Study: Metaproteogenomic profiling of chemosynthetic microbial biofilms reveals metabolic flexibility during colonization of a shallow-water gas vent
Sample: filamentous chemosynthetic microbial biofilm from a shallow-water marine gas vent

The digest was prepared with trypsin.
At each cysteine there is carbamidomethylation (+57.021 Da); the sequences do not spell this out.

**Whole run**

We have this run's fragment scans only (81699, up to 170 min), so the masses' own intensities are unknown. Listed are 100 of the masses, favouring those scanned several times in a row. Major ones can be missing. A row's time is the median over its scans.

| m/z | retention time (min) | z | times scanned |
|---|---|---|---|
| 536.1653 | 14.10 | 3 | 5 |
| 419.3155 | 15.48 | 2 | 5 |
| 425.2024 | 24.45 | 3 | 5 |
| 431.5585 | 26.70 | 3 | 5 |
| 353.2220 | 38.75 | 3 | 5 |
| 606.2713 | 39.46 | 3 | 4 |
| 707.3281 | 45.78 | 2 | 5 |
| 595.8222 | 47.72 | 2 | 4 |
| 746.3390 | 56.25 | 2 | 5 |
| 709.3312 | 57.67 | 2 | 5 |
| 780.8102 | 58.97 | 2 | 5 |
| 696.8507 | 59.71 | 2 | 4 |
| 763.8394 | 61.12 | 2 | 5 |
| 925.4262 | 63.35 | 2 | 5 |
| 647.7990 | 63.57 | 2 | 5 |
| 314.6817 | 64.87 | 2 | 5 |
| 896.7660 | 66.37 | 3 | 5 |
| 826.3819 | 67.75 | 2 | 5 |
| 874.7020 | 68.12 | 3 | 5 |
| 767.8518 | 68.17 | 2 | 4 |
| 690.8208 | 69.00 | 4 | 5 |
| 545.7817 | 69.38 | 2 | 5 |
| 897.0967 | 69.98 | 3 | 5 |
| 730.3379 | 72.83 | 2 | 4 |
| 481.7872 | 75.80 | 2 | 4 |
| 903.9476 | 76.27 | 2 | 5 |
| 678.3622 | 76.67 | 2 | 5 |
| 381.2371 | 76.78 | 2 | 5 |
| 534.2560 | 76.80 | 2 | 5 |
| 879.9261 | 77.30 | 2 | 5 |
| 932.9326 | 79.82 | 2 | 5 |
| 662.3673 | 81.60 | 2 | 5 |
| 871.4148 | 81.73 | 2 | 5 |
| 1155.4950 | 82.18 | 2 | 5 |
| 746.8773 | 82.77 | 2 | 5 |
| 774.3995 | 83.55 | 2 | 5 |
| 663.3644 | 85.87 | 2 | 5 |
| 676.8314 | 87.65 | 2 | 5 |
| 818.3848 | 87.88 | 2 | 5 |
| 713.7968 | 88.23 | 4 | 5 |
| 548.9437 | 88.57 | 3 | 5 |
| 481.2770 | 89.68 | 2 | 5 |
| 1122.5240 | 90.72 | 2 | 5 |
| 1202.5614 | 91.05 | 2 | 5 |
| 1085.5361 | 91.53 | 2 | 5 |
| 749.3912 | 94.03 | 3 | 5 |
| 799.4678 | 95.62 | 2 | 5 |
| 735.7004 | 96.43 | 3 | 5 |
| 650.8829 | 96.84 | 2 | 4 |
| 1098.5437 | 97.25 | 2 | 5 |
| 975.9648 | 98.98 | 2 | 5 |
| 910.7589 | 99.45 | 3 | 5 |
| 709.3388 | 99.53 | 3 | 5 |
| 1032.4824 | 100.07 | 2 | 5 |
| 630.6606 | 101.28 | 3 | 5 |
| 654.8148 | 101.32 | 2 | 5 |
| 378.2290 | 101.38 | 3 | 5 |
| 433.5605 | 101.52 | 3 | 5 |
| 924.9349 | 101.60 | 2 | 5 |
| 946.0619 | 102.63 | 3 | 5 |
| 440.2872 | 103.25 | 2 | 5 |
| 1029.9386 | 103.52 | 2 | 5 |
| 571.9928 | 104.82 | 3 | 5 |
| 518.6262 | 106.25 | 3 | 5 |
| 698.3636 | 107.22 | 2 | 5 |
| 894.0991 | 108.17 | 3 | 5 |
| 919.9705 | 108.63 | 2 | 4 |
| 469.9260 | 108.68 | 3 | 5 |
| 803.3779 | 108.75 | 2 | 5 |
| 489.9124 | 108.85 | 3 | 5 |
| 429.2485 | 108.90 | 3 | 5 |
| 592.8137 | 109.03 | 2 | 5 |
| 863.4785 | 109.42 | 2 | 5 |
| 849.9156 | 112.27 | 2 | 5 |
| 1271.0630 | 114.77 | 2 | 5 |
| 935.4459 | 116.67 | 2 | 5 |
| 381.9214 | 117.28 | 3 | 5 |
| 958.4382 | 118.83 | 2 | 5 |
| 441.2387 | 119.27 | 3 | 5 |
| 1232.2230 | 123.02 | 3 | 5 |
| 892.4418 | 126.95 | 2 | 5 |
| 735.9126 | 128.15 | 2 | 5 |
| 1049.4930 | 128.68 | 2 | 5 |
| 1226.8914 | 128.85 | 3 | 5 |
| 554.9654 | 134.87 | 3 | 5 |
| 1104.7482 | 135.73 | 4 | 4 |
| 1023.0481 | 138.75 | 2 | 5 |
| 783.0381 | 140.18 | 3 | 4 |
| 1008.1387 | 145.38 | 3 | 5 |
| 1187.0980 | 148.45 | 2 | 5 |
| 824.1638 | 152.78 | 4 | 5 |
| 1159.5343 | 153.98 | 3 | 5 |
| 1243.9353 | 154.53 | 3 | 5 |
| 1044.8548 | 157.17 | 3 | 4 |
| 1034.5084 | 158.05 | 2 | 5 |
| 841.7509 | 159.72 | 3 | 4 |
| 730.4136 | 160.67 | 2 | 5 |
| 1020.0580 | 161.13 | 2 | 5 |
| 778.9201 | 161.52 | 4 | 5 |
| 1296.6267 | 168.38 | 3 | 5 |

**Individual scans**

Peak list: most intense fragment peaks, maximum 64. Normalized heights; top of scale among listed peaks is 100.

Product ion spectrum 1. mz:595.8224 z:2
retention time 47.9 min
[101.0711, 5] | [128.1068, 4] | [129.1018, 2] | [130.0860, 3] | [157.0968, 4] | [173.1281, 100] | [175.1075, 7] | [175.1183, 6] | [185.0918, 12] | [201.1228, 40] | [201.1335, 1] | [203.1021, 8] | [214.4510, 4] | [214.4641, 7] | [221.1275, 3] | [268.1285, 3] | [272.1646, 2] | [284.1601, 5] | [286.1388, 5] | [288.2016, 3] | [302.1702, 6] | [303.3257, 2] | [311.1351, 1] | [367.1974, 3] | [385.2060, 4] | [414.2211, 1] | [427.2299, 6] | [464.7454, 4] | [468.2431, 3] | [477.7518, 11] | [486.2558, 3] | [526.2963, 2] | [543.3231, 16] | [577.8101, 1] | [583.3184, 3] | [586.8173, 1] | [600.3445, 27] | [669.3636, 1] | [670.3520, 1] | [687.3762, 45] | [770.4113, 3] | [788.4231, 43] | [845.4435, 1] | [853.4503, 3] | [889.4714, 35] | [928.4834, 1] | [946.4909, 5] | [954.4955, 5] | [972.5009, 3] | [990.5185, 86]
Explained peaks: a2 = 173.1281 | y10 = 990.5185 | y7 = 687.3762 | y8 = 788.4231 | b2 = 201.1228 | y9 = 889.4714 | y6 = 600.3445 | y5 = 543.3231 | internal-TT-H2O = 185.0918 | internal-TT = 203.1021 | internal-TT-CO = 175.1075 | b3 = 302.1702 | y1 = 175.1183 | b3-H2O = 284.1601 | b4-H2O = 385.2060 | y8-H2O = 770.4113 | y10-H2O = 972.5009 | y2 = 288.2016 | b5-H2O = 486.2558 | y6-NH3 = 583.3184 | y5-NH3 = 526.2963 | precursor-H2O++ = 586.8173 | y7-NH3 = 670.3520 | y7-H2O = 669.3636
First choice: TVTTTSGPGTLR
Probability correct: 99%

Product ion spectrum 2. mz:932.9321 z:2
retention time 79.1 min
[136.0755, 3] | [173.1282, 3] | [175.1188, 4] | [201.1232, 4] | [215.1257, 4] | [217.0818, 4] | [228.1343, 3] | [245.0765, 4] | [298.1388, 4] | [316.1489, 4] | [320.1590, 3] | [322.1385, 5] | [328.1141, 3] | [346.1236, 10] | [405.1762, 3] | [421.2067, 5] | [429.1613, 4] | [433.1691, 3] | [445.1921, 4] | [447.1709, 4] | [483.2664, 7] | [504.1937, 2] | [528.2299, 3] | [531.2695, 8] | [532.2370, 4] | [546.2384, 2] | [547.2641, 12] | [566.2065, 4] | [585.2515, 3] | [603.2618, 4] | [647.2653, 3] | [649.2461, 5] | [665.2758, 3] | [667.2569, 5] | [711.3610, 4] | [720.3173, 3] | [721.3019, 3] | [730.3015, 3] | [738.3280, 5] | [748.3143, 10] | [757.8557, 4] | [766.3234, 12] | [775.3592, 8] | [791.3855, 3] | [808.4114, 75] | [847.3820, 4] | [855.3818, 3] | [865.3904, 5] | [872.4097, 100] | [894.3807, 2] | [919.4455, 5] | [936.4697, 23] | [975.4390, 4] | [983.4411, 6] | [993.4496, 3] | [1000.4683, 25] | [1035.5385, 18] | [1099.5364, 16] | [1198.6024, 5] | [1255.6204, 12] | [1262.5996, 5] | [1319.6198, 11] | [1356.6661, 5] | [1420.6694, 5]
Explained peaks: y7 = 872.4097 | y7-CH4SO = 808.4114 | y8 = 1000.4683 | y8-CH4SO = 936.4697 | y9-CH4SO = 1035.5385 | y9 = 1099.5364 | y4 = 547.2641 | y11-CH4SO = 1255.6204 | b7 = 766.3234 | y11 = 1319.6198 | b7-H2O = 748.3143 | internal-TDE = 346.1236 | y6 = 775.3592 | y4-CH4SO = 483.2664 | y8-NH3 = 983.4411 | b8 = 865.3904 | y10-CH4SO = 1198.6024 | internal-TGY = 322.1385 | y10 = 1262.5996 | y12-CH4SO = 1356.6661 | y12 = 1420.6694 | internal-TGYV = 421.2067 | a7 = 738.3280 | internal-TD = 217.0818 | b2 = 201.1232 | b8-H2O = 847.3820 | b6 = 603.2618 | b9-H2O = 975.4390 | y6-CH4SO = 711.3610 | internal-TDET = 447.1709 | y1 = 175.1188 | b3 = 316.1489 | internal-DE = 245.0765 | b4 = 445.1921 | b3-H2O = 298.1388 | b5-H2O = 528.2299 | internal-VQ = 228.1343 | a2 = 173.1282 | internal-GYV = 320.1590 | b9 = 993.4496 | internal-TDE-H2O = 328.1141 | y7-NH3 = 855.3818 | b6-H2O = 585.2515 | imm Y = 136.0755 | internal-MPQM(+15.99) = 504.1937 | b5 = 546.2384
First choice: VTDETGYVQPPMPQM(+15.99)R
Probability correct: 65%
Other contenders: VTDETGYVQPPM(+15.99)PQMR - 30%

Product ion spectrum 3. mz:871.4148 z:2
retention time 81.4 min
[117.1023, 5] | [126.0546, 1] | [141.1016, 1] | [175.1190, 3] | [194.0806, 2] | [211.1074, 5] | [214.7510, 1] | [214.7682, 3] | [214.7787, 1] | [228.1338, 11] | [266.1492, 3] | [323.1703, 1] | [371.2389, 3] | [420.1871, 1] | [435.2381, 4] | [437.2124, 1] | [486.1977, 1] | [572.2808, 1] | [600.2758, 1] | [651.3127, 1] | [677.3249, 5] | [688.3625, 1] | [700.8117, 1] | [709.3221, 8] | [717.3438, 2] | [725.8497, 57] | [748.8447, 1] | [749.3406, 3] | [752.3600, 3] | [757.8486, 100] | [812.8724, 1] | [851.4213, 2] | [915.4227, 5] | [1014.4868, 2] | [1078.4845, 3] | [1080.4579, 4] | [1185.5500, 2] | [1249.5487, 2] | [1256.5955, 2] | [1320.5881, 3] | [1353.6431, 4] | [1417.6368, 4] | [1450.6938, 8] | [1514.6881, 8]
Explained peaks: y13++ = 757.8486 | y13-CH4SO++ = 725.8497 | b2 = 228.1338 | y13-CH4SO = 1450.6938 | y12++ = 709.3221 | y13 = 1514.6881 | y12-CH4SO++ = 677.3249 | b2-NH3 = 211.1074 | y7 = 915.4227 | y12 = 1417.6368 | y12-CH4SO = 1353.6431 | y3 = 435.2381 | y13-NH3++ = 749.3406 | y11 = 1320.5881 | y6 = 752.3600 | y1 = 175.1190 | y3-CH4SO = 371.2389 | y8 = 1078.4845 | internal-PPA = 266.1492 | y10-CH4SO = 1185.5500 | y10 = 1249.5487 | y7-CH4SO = 851.4213 | y11-CH4SO = 1256.5955 | y8-CH4SO = 1014.4868 | internal-QPP = 323.1703 | internal-PPAGN = 437.2124 | y13-H2O++ = 748.8447 | y12-NH3++ = 700.8117 | internal-PPAGNY = 600.2758 | y5 = 651.3127 | y14-H2O++ = 812.8724 | y6-CH4SO = 688.3625
First choice: VQPPAGNYYTTDM(+15.99)LR
Probability correct: 99%

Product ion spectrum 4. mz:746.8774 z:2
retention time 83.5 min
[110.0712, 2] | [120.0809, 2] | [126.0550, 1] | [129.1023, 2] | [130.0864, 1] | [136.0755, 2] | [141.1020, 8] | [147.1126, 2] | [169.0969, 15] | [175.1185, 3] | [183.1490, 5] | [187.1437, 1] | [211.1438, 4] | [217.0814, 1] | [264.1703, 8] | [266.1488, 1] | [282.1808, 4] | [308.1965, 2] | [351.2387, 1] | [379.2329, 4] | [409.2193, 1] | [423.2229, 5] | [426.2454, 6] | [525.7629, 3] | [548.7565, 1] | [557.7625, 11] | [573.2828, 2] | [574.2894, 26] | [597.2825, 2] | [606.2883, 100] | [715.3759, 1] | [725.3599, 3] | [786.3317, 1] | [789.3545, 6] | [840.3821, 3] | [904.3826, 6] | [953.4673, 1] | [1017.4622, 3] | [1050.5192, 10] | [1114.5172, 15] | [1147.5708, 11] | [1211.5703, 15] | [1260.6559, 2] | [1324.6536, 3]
Explained peaks: y11++ = 606.2883 | y11-CH4SO++ = 574.2894 | y11 = 1211.5703 | y10 = 1114.5172 | b2 = 169.0969 | y11-CH4SO = 1147.5708 | y10++ = 557.7625 | y10-CH4SO = 1050.5192 | b3-H2O = 264.1703 | a2 = 141.1020 | y7 = 789.3545 | y8 = 904.3826 | y4 = 426.2454 | internal-PL-CO = 183.1490 | internal-PPID = 423.2229 | internal-PL = 211.1438 | b4 = 379.2329 | b3 = 282.1808 | y12 = 1324.6536 | y9 = 1017.4622 | y1 = 175.1185 | y7-CH4SO = 725.3599 | y8-CH4SO = 840.3821 | y10-CH4SO++ = 525.7629 | y12-CH4SO = 1260.6559 | y11-H2O++ = 597.2825 | internal-PLP = 308.1965 | y5 = 573.2828 | a4 = 351.2387 | y4-NH3 = 409.2193 | y10-H2O++ = 548.7565 | internal-SE = 217.0814 | y9-CH4SO = 953.4673
First choice: APLPPIDSEM(+15.99)PPGR
Probability correct: 99%

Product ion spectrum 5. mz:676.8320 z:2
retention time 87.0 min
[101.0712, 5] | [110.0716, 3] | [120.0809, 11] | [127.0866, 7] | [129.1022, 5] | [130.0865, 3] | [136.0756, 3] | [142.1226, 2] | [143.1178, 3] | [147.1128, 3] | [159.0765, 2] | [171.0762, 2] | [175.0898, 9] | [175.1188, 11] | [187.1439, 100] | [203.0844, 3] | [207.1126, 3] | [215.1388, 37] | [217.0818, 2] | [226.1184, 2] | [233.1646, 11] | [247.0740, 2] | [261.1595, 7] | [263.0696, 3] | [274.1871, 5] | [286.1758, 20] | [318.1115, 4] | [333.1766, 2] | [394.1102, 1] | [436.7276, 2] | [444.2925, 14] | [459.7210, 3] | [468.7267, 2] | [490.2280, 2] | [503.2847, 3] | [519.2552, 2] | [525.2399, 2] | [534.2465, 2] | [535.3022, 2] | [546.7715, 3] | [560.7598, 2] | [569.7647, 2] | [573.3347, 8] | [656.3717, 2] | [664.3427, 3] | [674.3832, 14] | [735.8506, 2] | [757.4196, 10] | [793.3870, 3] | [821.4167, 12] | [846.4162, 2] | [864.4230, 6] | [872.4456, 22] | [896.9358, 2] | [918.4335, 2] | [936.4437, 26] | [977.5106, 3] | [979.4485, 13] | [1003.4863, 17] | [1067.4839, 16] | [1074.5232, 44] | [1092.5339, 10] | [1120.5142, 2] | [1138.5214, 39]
Explained peaks: a2 = 187.1439 | y10-CH4SO = 1074.5232 | y10 = 1138.5214 | b2 = 215.1388 | y8 = 936.4437 | y8-CH4SO = 872.4456 | b3 = 286.1758 | y9-CH4SO = 1003.4863 | y9 = 1067.4839 | y4 = 444.2925 | y6 = 674.3832 | y7 = 821.4167 | y1 = 175.1188 | y7-CH4SO = 757.4196 | internal-AM-CO = 175.0898 | y2 = 274.1871 | internal-AMD = 318.1115 | internal-AM = 203.0844 | y8-H2O++ = 459.7210 | internal-DM(+15.99) = 263.0696 | y6-H2O = 656.3717 | y9++ = 534.2465 | y10-H2O = 1120.5142 | y9-H2O++ = 525.2399 | y8++ = 468.7267 | y10++ = 569.7647 | y10-H2O++ = 560.7598 | y8-H2O = 918.4335 | y8-CH4SO++ = 436.7276 | internal-MD = 247.0740 | internal-MDM(+15.99) = 394.1102
First choice: TIAMDM(+15.99)SE(+14.02)GLVR
Probability correct: 50%

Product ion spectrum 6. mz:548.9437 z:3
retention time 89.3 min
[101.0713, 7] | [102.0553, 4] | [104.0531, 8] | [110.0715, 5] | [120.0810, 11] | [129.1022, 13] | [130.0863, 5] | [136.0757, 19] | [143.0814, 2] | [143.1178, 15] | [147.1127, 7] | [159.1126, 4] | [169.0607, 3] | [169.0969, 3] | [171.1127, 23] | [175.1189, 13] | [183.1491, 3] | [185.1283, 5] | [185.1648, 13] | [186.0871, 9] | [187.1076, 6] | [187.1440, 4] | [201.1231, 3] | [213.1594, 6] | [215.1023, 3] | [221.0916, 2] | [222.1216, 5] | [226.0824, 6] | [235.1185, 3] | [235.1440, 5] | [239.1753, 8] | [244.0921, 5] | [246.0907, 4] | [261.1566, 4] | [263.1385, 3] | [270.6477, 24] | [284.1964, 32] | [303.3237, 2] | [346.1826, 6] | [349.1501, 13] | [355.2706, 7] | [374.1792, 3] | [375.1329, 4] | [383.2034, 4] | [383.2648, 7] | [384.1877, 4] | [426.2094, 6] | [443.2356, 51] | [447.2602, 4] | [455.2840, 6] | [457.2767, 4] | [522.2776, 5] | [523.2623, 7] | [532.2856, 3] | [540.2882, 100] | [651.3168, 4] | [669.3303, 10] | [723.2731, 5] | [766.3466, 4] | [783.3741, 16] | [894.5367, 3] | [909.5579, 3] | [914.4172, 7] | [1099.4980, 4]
Explained peaks: y5 = 540.2882 | y4 = 443.2356 | b3 = 284.1964 | y5++ = 270.6477 | b2 = 171.1127 | imm Y = 136.0757 | y7 = 783.3741 | a2 = 143.1178 | y1 = 175.1189 | internal-YGQ = 349.1501 | internal-LV-CO = 185.1648 | y6 = 669.3303 | internal-GQ = 186.0871 | imm M = 104.0531 | b4 = 383.2648 | imm Q = 101.0713 | y5-NH3 = 523.2623 | a4 = 355.2706 | y8 = 914.4172 | y3 = 346.1826 | internal-LV = 213.1594 | internal-NE-H2O = 226.0824 | y4-NH3 = 426.2094 | internal-NE = 244.0921 | y4++ = 222.1216 | internal-AL = 185.1283 | internal-VY-CO = 235.1440 | imm E = 102.0553 | y7-NH3 = 766.3466 | internal-MN = 246.0907 | internal-MNE = 375.1329 | internal-ALVY = 447.2602 | y6-H2O = 651.3168 | y10 = 1099.4980 | internal-VY = 263.1385 | internal-YG = 221.0916
First choice: VALVYGQMNEPPGNR
Probability correct: 99%

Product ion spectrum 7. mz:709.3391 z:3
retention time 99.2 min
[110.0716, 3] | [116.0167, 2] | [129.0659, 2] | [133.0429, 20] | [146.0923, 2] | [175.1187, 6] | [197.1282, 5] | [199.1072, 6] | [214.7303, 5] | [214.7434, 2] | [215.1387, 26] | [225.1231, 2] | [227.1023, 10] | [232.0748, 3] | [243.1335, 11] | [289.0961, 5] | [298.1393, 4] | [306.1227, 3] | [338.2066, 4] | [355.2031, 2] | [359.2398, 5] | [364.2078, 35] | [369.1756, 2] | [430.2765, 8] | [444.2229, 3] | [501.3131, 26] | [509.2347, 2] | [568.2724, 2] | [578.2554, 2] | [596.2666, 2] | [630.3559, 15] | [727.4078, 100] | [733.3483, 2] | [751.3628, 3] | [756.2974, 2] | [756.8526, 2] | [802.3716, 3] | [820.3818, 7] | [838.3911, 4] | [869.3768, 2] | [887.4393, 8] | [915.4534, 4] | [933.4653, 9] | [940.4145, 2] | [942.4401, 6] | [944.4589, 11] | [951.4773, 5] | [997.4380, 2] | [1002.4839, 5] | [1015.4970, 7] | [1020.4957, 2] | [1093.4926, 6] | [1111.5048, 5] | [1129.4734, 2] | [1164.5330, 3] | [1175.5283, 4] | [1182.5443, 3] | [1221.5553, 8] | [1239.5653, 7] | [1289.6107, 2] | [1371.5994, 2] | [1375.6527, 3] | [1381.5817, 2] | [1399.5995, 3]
Explained peaks: y7 = 727.4078 | y7++ = 364.2078 | y5 = 501.3131 | a2 = 215.1387 | imm C(cam) = 133.0429 | y6 = 630.3559 | y9 = 944.4589 | b2 = 243.1335 | internal-PE = 227.1023 | b8-H2O = 933.4653 | y4 = 430.2765 | y8 = 887.4393 | b11-H2O = 1221.5553 | b11 = 1239.5653 | y10 = 1015.4970 | b7-H2O = 820.3818 | y1 = 175.1187 | b9-H2O = 1093.4926 | y17++ = 942.4401 | internal-PE-CO = 199.1072 | y3 = 359.2398 | b8 = 951.4773 | internal-CAG = 289.0961 | b9 = 1111.5048 | b7 = 838.3911 | y11 = 1175.5283 | b3-H2O = 338.2066 | internal-PEA = 298.1393 | b10 = 1182.5443 | y8++ = 444.2229 | y13 = 1375.6527 | b12 = 1399.5995 | b6 = 751.3628 | b10-H2O = 1164.5330 | internal-CA = 232.0748 | imm H = 110.0716 | b2-H2O = 225.1231 | b12-H2O = 1381.5817 | y7-H2O++ = 355.2031 | a12 = 1371.5994 | b6-H2O = 733.3483 | internal-AG = 129.0659 | y14++ = 756.8526 | internal-LEEH = 509.2347 | internal-PEAA = 369.1756
First choice: EILEEHSLCAGCPEAAALR
Probability correct: 80%
Other contenders: ELLEEHSLCAGCPEAAALR - 20%

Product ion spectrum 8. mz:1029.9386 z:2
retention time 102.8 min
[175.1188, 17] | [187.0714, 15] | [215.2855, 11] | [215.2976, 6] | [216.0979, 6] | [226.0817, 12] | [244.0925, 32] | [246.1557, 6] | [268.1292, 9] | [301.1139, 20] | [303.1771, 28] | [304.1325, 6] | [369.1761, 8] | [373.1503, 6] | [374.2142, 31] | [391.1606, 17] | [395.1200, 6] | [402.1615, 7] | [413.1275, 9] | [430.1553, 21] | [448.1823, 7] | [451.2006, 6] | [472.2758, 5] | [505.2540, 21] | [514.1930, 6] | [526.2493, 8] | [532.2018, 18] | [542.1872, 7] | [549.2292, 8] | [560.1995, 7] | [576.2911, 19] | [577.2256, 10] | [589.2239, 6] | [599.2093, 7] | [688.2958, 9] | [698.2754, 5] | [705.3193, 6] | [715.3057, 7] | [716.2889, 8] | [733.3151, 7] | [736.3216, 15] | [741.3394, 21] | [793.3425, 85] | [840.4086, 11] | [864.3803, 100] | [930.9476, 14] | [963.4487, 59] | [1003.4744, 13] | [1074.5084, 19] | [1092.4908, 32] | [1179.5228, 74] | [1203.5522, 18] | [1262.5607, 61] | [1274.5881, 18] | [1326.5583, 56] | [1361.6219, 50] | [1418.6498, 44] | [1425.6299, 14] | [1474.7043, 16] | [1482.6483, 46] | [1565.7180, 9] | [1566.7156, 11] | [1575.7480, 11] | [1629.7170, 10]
Explained peaks: y9 = 864.3803 | y8 = 793.3425 | y12 = 1179.5228 | y13-CH4SO = 1262.5607 | y10 = 963.4487 | y13 = 1326.5583 | y14-CH4SO = 1361.6219 | y15 = 1482.6483 | y15-CH4SO = 1418.6498 | y11 = 1092.4908 | internal-EN = 244.0925 | y4 = 374.2142 | y3 = 303.1771 | b4 = 430.1553 | y5 = 505.2540 | b3 = 301.1139 | y6 = 576.2911 | internal-NEF = 391.1606 | y1 = 175.1188 | y7 = 736.3216 | b2 = 187.0714 | y14 = 1425.6299 | internal-EN-H2O = 226.0817 | y16-CH4SO isotope = 1566.7156 | b5 = 577.2256 | y16 = 1629.7170 | b4-NH3 = 413.1275 | y16-CH4SO = 1565.7180 | a5 = 549.2292 | b7-NH3 = 716.2889 | internal-NEFG = 448.1823 | b7 = 733.3151 | a4 = 402.1615 | b5-NH3 = 560.1995 | b7-H2O = 715.3057 | a7 = 705.3193 | internal-GVM(+15.99) = 304.1325 | y2 = 246.1557 | internal-EN-CO = 216.0979 | internal-FGVM(+15.99) = 451.2006 | internal-NEF-H2O = 373.1503
First choice: GENEFGVM(+15.99)SEVAGCAMAGAR
Probability correct: 99%

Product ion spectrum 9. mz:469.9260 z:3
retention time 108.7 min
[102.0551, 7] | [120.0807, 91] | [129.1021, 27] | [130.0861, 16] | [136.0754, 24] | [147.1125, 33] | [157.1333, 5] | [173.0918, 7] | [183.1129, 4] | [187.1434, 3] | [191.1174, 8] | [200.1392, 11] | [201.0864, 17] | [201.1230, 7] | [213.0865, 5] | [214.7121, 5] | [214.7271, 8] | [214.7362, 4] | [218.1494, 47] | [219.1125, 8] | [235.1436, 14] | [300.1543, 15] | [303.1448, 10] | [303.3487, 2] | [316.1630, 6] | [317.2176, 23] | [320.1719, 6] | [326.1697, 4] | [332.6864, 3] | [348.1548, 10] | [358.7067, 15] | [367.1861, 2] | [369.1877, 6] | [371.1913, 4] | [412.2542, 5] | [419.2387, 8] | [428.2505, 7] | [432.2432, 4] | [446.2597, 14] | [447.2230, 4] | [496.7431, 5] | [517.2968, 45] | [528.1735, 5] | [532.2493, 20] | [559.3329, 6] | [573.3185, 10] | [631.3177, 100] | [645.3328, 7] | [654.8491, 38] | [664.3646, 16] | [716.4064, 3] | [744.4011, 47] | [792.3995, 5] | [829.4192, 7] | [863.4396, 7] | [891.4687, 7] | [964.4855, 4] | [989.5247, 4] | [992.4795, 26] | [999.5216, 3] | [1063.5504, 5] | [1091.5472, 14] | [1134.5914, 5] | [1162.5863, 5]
Explained peaks: b5 = 631.3177 | imm F = 120.0807 | y2 = 218.1494 | b6 = 744.4011 | y5 = 517.2968 | y11++ = 654.8491 | y1 = 147.1125 | y1-H2O = 129.1021 | imm Y = 136.0754 | y3 = 317.2176 | internal-YRPD = 532.2493 | internal-AE = 201.0864 | y6 = 664.3646 | y1-NH3 = 130.0861 | internal-AEV = 300.1543 | y4 = 446.2597 | a2 = 235.1436 | b9 = 1091.5472 | y2-H2O = 200.1392 | internal-FAE = 348.1548 | y10++ = 573.3185 | b3 = 419.2387 | internal-FA = 219.1125 | internal-FA-CO = 191.1174 | y4-H2O = 428.2505 | y2-NH3 = 201.1230 | imm E = 102.0551 | internal-AE-CO = 173.0918 | b7 = 891.4687 | b5++ = 316.1630 | internal-YR = 320.1719 | internal-RPD = 369.1877 | a9 = 1063.5504 | internal-PD = 213.0865 | y9 = 989.5247 | internal-AEVA = 371.1913 | internal-DLFA = 447.2230 | internal-PDL = 326.1697 | y6++ = 332.6864 | a6 = 716.4064
First choice: VYRPDLFAEVAK
Probability correct: 99%

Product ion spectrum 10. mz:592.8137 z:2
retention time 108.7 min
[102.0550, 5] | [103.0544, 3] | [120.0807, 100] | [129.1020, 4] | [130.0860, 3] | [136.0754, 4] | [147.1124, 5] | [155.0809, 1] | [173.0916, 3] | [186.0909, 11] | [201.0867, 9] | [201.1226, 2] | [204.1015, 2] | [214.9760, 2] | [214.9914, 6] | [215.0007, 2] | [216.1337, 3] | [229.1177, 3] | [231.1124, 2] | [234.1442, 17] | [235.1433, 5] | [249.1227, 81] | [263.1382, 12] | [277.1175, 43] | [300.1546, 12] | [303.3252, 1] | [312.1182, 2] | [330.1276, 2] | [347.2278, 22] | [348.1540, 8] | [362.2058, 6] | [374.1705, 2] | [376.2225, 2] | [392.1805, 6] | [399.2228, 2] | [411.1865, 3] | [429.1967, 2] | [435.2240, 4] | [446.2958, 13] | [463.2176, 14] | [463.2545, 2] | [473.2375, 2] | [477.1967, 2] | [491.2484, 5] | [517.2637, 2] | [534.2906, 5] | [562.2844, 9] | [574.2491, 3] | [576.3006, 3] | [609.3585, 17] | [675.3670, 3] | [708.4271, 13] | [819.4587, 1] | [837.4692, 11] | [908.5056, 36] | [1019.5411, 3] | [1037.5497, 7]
Explained peaks: imm F = 120.0807 | a2 = 249.1227 | b2 = 277.1175 | y8 = 908.5056 | y3 = 347.2278 | y5 = 609.3585 | y2 = 234.1442 | internal-AEVY = 463.2176 | y4 = 446.2958 | y6 = 708.4271 | internal-AEV = 300.1546 | internal-VY = 263.1382 | y7 = 837.4692 | internal-EA = 201.0867 | b3 = 348.1540 | y9 = 1037.5497 | internal-VYV = 362.2058 | internal-EVY = 392.1805 | y1 = 147.1124 | imm E = 102.0550 | internal-VY-CO = 235.1433 | internal-EVYV = 491.2484 | y1-H2O = 129.1020 | imm Y = 136.0754 | internal-EV = 229.1177 | internal-EA-CO = 173.0916 | y2-H2O = 216.1337 | y1-NH3 = 130.0860 | y9-H2O = 1019.5411 | internal-EAE-H2O = 312.1182 | internal-YVL = 376.2225 | internal-YVLS = 463.2545 | internal-EAE = 330.1276 | b4 = 477.1967 | internal-LS = 201.1226 | internal-EVY-H2O = 374.1705 | internal-EAEV = 429.1967 | y7-H2O = 819.4587
First choice: FEAEVYVLSK
Probability correct: 99%

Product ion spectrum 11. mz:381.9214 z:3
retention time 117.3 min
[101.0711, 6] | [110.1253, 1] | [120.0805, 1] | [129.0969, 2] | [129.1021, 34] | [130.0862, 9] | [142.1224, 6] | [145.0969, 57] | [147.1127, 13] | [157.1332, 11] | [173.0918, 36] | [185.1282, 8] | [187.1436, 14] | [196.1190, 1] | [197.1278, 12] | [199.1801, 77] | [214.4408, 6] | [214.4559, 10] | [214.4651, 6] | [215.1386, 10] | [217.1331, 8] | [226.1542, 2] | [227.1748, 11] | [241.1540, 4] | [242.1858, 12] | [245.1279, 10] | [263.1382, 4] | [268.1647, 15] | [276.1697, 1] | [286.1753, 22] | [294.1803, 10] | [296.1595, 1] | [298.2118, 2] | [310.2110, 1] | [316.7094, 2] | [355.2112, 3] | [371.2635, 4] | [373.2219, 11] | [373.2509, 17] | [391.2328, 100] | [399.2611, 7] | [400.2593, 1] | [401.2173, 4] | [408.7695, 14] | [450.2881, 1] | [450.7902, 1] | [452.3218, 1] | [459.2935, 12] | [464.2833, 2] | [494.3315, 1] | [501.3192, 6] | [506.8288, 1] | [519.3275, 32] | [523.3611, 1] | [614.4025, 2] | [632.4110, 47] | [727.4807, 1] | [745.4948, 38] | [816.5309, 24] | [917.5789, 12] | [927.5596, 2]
Explained peaks: y3 = 391.2328 | a2 = 199.1801 | internal-TA-CO = 145.0969 | y5 = 632.4110 | y6 = 745.4948 | internal-TA = 173.0918 | y1-H2O = 129.1021 | y4 = 519.3275 | y7 = 816.5309 | internal-ITA = 286.1753 | y6++ = 373.2509 | internal-ITA-H2O = 268.1647 | internal-IT-CO = 187.1436 | y7++ = 408.7695 | y1 = 147.1127 | y8++ = 459.2935 | internal-IT-H2O = 197.1278 | y8 = 917.5789 | internal-IK = 242.1858 | y3-H2O = 373.2219 | internal-AI-CO = 157.1332 | b2 = 227.1748 | y2 = 294.1803 | internal-PF = 245.1279 | internal-IT = 215.1386 | y1-NH3 = 130.0862 | internal-PF-CO = 217.1331 | internal-AI = 185.1282 | b4 = 399.2611 | y4-H2O = 501.3192 | a4 = 371.2635 | internal-KP = 226.1542 | internal-AII = 298.2118 | y5++ = 316.7094 | b3-H2O = 310.2110 | y2-H2O = 276.1697 | internal-IIKP = 452.3218 | b5-H2O = 494.3315 | y9-H2O++ = 506.8288 | y8-H2O++ = 450.2881 | y7-NH3++ = 400.2593 | y3++ = 196.1190 | imm F = 120.0805
First choice: LITAIIKPFK
Probability correct: 99%

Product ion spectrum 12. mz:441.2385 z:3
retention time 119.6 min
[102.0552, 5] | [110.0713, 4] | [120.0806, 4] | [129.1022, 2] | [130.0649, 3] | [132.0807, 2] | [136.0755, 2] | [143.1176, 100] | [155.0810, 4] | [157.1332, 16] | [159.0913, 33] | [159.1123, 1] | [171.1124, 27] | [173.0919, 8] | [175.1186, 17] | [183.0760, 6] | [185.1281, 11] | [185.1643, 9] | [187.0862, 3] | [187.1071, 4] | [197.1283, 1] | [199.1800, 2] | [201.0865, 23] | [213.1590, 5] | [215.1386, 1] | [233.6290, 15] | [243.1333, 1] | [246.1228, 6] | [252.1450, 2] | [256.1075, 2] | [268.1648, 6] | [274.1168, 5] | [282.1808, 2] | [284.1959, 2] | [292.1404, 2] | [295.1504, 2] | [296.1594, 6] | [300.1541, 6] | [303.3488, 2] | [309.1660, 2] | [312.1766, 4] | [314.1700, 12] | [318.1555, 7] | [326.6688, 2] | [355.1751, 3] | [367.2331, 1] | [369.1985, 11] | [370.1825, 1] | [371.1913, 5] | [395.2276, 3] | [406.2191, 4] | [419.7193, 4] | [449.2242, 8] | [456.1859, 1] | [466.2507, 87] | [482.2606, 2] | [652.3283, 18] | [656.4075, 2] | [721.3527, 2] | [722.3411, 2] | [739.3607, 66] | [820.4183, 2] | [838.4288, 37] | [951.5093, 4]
Explained peaks: a2 = 143.1176 | y4 = 466.2507 | y6 = 739.3607 | y7 = 838.4288 | imm W = 159.0913 | b2 = 171.1124 | internal-EA = 201.0865 | y5 = 652.3283 | y1 = 175.1186 | internal-AI-CO = 157.1332 | y4++ = 233.6290 | internal-LEA = 314.1700 | internal-AI = 185.1281 | y3 = 369.1985 | internal-IV-CO = 185.1643 | internal-EA-CO = 173.0919 | y4-NH3 = 449.2242 | y5-NH3++ = 318.1555 | internal-SW-CO = 246.1228 | b3 = 300.1541 | internal-EA-H2O = 183.0760 | internal-LEA-H2O = 296.1594 | imm E = 102.0552 | internal-IV = 213.1590 | b4 = 371.1913 | internal-SW = 274.1168 | internal-PG = 155.0810 | y7++ = 419.7193 | internal-VS = 187.1071 | imm H = 110.0713 | y8 = 951.5093 | y2 = 312.1766 | y6-H2O = 721.3527 | internal-SW-H2O = 256.1075 | y6-NH3 = 722.3411 | internal-AIV = 284.1959 | y5++ = 326.6688 | y2-NH3 = 295.1504 | internal-PGH = 292.1404 | y7-H2O = 820.4183 | internal-LE-CO = 215.1386 | internal-LE = 243.1333 | internal-VS-CO = 159.1123 | y6++ = 370.1825
First choice: GLEAIVSWPGHR
Probability correct: 99%

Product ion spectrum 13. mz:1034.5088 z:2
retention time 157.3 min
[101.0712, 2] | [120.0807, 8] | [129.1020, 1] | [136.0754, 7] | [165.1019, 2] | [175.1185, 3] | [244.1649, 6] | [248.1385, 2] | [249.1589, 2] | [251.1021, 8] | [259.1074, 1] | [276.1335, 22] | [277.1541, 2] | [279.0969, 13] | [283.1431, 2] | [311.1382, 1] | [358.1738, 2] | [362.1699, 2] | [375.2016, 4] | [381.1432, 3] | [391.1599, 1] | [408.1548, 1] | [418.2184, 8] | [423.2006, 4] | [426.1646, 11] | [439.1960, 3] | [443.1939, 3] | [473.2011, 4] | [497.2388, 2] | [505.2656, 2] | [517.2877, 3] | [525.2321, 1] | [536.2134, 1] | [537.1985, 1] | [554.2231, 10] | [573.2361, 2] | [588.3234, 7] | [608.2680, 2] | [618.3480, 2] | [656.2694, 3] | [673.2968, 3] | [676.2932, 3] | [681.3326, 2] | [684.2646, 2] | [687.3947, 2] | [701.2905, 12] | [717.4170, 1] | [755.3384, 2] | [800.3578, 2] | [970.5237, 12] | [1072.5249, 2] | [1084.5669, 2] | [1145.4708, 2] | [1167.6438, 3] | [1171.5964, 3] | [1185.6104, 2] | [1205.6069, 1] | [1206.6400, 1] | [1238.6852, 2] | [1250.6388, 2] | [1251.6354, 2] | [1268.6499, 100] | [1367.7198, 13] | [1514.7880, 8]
Explained peaks: y11 = 1268.6499 | internal-FQ = 276.1335 | y12 = 1367.7198 | b2 = 279.0969 | b5 = 701.2905 | y8 = 970.5237 | b3 = 426.1646 | b4 = 554.2231 | imm F = 120.0807 | a2 = 251.1021 | y3 = 418.2184 | y13 = 1514.7880 | y5 = 588.3234 | imm Y = 136.0754 | internal-QFV = 375.2016 | internal-FQF = 423.2006 | y4 = 517.2877 | internal-YFQ = 439.1960 | a5 = 673.2968 | y1 = 175.1185 | y10 = 1171.5964 | y11-H2O isotope = 1251.6354 | y6 = 687.3947 | internal-FQ-CO = 248.1385 | b6 = 800.3578 | internal-YF-CO = 283.1431 | b5-NH3 = 684.2646 | y9 = 1084.5669 | y11-H2O = 1250.6388 | imm Q = 101.0712 | internal-PSNPWV = 681.3326 | internal-YF = 311.1382 | b4-NH3 = 537.1985 | b3-H2O = 408.1548 | b4-H2O = 536.2134
First choice: DYFQFVPSNPWVAVGWR
Probability correct: 99%

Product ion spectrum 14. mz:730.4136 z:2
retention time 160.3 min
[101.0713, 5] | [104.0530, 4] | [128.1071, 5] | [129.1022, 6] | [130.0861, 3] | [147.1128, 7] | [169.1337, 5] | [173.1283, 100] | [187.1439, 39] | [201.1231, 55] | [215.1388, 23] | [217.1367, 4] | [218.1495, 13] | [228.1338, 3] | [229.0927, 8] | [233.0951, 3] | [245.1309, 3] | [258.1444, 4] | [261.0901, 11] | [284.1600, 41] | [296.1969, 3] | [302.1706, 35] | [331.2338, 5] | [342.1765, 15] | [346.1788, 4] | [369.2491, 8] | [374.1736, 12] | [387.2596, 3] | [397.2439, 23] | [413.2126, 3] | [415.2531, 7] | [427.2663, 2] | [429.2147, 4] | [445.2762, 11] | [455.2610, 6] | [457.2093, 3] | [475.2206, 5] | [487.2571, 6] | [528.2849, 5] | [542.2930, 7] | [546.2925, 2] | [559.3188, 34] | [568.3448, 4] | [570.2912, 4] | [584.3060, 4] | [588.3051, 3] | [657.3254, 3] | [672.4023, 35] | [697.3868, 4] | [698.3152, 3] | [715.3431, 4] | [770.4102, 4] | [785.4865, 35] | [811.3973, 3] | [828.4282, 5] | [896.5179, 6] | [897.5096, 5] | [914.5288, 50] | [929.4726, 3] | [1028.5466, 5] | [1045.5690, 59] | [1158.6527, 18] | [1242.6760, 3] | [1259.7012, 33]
Explained peaks: a2 = 173.1283 | y9 = 1045.5690 | b2 = 201.1231 | y8 = 914.5288 | b3-H2O = 284.1600 | internal-TL-CO = 187.1439 | b3 = 302.1706 | y7 = 785.4865 | y6 = 672.4023 | y5 = 559.3188 | y11 = 1259.7012 | b4-H2O = 397.2439 | internal-TL = 215.1388 | y10 = 1158.6527 | internal-INN = 342.1765 | y2 = 218.1495 | internal-LME = 374.1736 | y4 = 445.2762 | internal-ME = 261.0901 | internal-NN = 229.0927 | y5-NH3 = 542.2930 | b4 = 415.2531 | y1 = 147.1128 | internal-LINN = 455.2610 | y8-H2O = 896.5179 | y1-H2O = 129.1022 | internal-LMEL = 487.2571 | internal-TLME = 475.2206 | y9-NH3 = 1028.5466 | y8-NH3 = 897.5096 | b5-H2O = 528.2849 | y3 = 331.2338 | b7-H2O = 770.4102 | imm M = 104.0530 | internal-LM-CO = 217.1367 | internal-TLM = 346.1788 | b6-H2O = 657.3254 | internal-IN = 228.1338 | y1-NH3 = 130.0861 | internal-NNIA = 413.2126 | b11 = 1242.6760 | a4 = 387.2596 | internal-LM = 245.1309 | internal-ME-CO = 233.0951 | y4-H2O = 427.2663 | b5 = 546.2925
First choice: TVTLMELINNIAK
Probability correct: 99%

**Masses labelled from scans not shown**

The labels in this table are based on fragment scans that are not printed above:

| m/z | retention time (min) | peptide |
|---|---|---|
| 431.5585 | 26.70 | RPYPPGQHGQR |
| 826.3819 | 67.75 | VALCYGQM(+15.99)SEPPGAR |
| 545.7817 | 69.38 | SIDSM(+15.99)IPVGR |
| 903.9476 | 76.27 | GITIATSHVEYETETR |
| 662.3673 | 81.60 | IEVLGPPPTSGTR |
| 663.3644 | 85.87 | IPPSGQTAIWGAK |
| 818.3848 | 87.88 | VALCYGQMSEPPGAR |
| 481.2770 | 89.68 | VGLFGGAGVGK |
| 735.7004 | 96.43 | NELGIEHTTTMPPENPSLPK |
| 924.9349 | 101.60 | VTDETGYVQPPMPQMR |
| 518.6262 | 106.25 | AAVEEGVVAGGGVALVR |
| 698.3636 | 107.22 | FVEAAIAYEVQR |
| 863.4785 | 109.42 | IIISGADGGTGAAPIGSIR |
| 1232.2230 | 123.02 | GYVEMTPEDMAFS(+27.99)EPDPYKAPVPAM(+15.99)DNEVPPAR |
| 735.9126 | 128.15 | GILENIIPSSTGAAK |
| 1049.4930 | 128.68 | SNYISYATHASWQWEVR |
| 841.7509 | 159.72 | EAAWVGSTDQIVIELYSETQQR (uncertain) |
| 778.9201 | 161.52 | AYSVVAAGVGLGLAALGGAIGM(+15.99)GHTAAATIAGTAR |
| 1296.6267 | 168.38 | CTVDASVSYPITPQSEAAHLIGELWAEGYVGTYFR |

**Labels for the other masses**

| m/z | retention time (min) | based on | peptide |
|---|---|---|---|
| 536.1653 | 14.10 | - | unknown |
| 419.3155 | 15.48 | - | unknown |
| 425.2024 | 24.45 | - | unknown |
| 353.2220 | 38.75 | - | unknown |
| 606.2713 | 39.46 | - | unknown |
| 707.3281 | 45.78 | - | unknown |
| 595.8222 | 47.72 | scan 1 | TVTTTSGPGTLR |
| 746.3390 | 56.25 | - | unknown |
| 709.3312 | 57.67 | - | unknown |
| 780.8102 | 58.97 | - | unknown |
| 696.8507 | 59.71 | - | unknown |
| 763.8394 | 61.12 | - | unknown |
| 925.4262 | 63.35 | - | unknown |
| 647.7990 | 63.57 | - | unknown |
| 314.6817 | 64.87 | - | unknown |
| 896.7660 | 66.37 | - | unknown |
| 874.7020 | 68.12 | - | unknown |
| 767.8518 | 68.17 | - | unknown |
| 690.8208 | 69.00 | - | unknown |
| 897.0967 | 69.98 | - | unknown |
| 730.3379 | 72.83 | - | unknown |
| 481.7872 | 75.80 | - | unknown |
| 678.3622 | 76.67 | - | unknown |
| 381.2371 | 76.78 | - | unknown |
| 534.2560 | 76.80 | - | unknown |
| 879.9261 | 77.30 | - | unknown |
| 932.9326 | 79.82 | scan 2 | VTDETGYVQPPMPQM(+15.99)R (site uncertain) |
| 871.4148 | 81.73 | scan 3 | VQPPAGNYYTTDM(+15.99)LR |
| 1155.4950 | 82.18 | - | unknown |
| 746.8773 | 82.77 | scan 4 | APLPPIDSEM(+15.99)PPGR |
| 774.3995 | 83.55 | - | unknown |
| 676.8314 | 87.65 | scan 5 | TIAMDM(+15.99)SE(+14.02)GLVR (only a guess) |
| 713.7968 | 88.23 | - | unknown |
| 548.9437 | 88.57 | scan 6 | VALVYGQMNEPPGNR |
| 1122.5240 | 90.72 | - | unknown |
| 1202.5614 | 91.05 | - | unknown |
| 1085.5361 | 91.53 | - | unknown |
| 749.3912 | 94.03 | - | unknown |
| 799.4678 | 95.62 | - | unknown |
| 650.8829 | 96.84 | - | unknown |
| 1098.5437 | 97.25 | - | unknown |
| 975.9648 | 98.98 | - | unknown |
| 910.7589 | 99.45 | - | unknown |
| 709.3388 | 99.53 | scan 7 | EILEEHSLCAGCPEAAALR (I or L uncertain) |
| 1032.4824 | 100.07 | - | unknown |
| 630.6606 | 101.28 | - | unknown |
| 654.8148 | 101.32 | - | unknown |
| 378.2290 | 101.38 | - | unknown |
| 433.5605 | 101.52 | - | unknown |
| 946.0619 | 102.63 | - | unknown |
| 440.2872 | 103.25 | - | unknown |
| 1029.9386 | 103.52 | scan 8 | GENEFGVM(+15.99)SEVAGCAMAGAR |
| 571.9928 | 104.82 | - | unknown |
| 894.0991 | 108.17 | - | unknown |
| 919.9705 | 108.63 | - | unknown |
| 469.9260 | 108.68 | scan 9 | VYRPDLFAEVAK |
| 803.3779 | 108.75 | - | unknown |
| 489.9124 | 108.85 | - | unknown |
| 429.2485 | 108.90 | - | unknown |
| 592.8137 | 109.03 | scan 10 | FEAEVYVLSK |
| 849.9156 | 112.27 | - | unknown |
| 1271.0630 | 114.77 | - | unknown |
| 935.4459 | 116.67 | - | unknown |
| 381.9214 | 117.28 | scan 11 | LITAIIKPFK |
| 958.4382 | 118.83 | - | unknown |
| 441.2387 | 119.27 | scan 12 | GLEAIVSWPGHR |
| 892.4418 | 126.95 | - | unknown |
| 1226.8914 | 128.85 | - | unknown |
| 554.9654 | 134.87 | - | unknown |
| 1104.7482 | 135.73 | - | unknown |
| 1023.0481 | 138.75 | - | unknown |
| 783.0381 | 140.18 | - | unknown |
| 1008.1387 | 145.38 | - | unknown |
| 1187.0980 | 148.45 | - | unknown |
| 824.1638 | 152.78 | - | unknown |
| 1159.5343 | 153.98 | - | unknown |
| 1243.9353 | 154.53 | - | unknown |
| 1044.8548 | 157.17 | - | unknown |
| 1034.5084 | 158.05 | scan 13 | DYFQFVPSNPWVAVGWR |
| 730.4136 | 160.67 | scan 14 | TVTLMELINNIAK |
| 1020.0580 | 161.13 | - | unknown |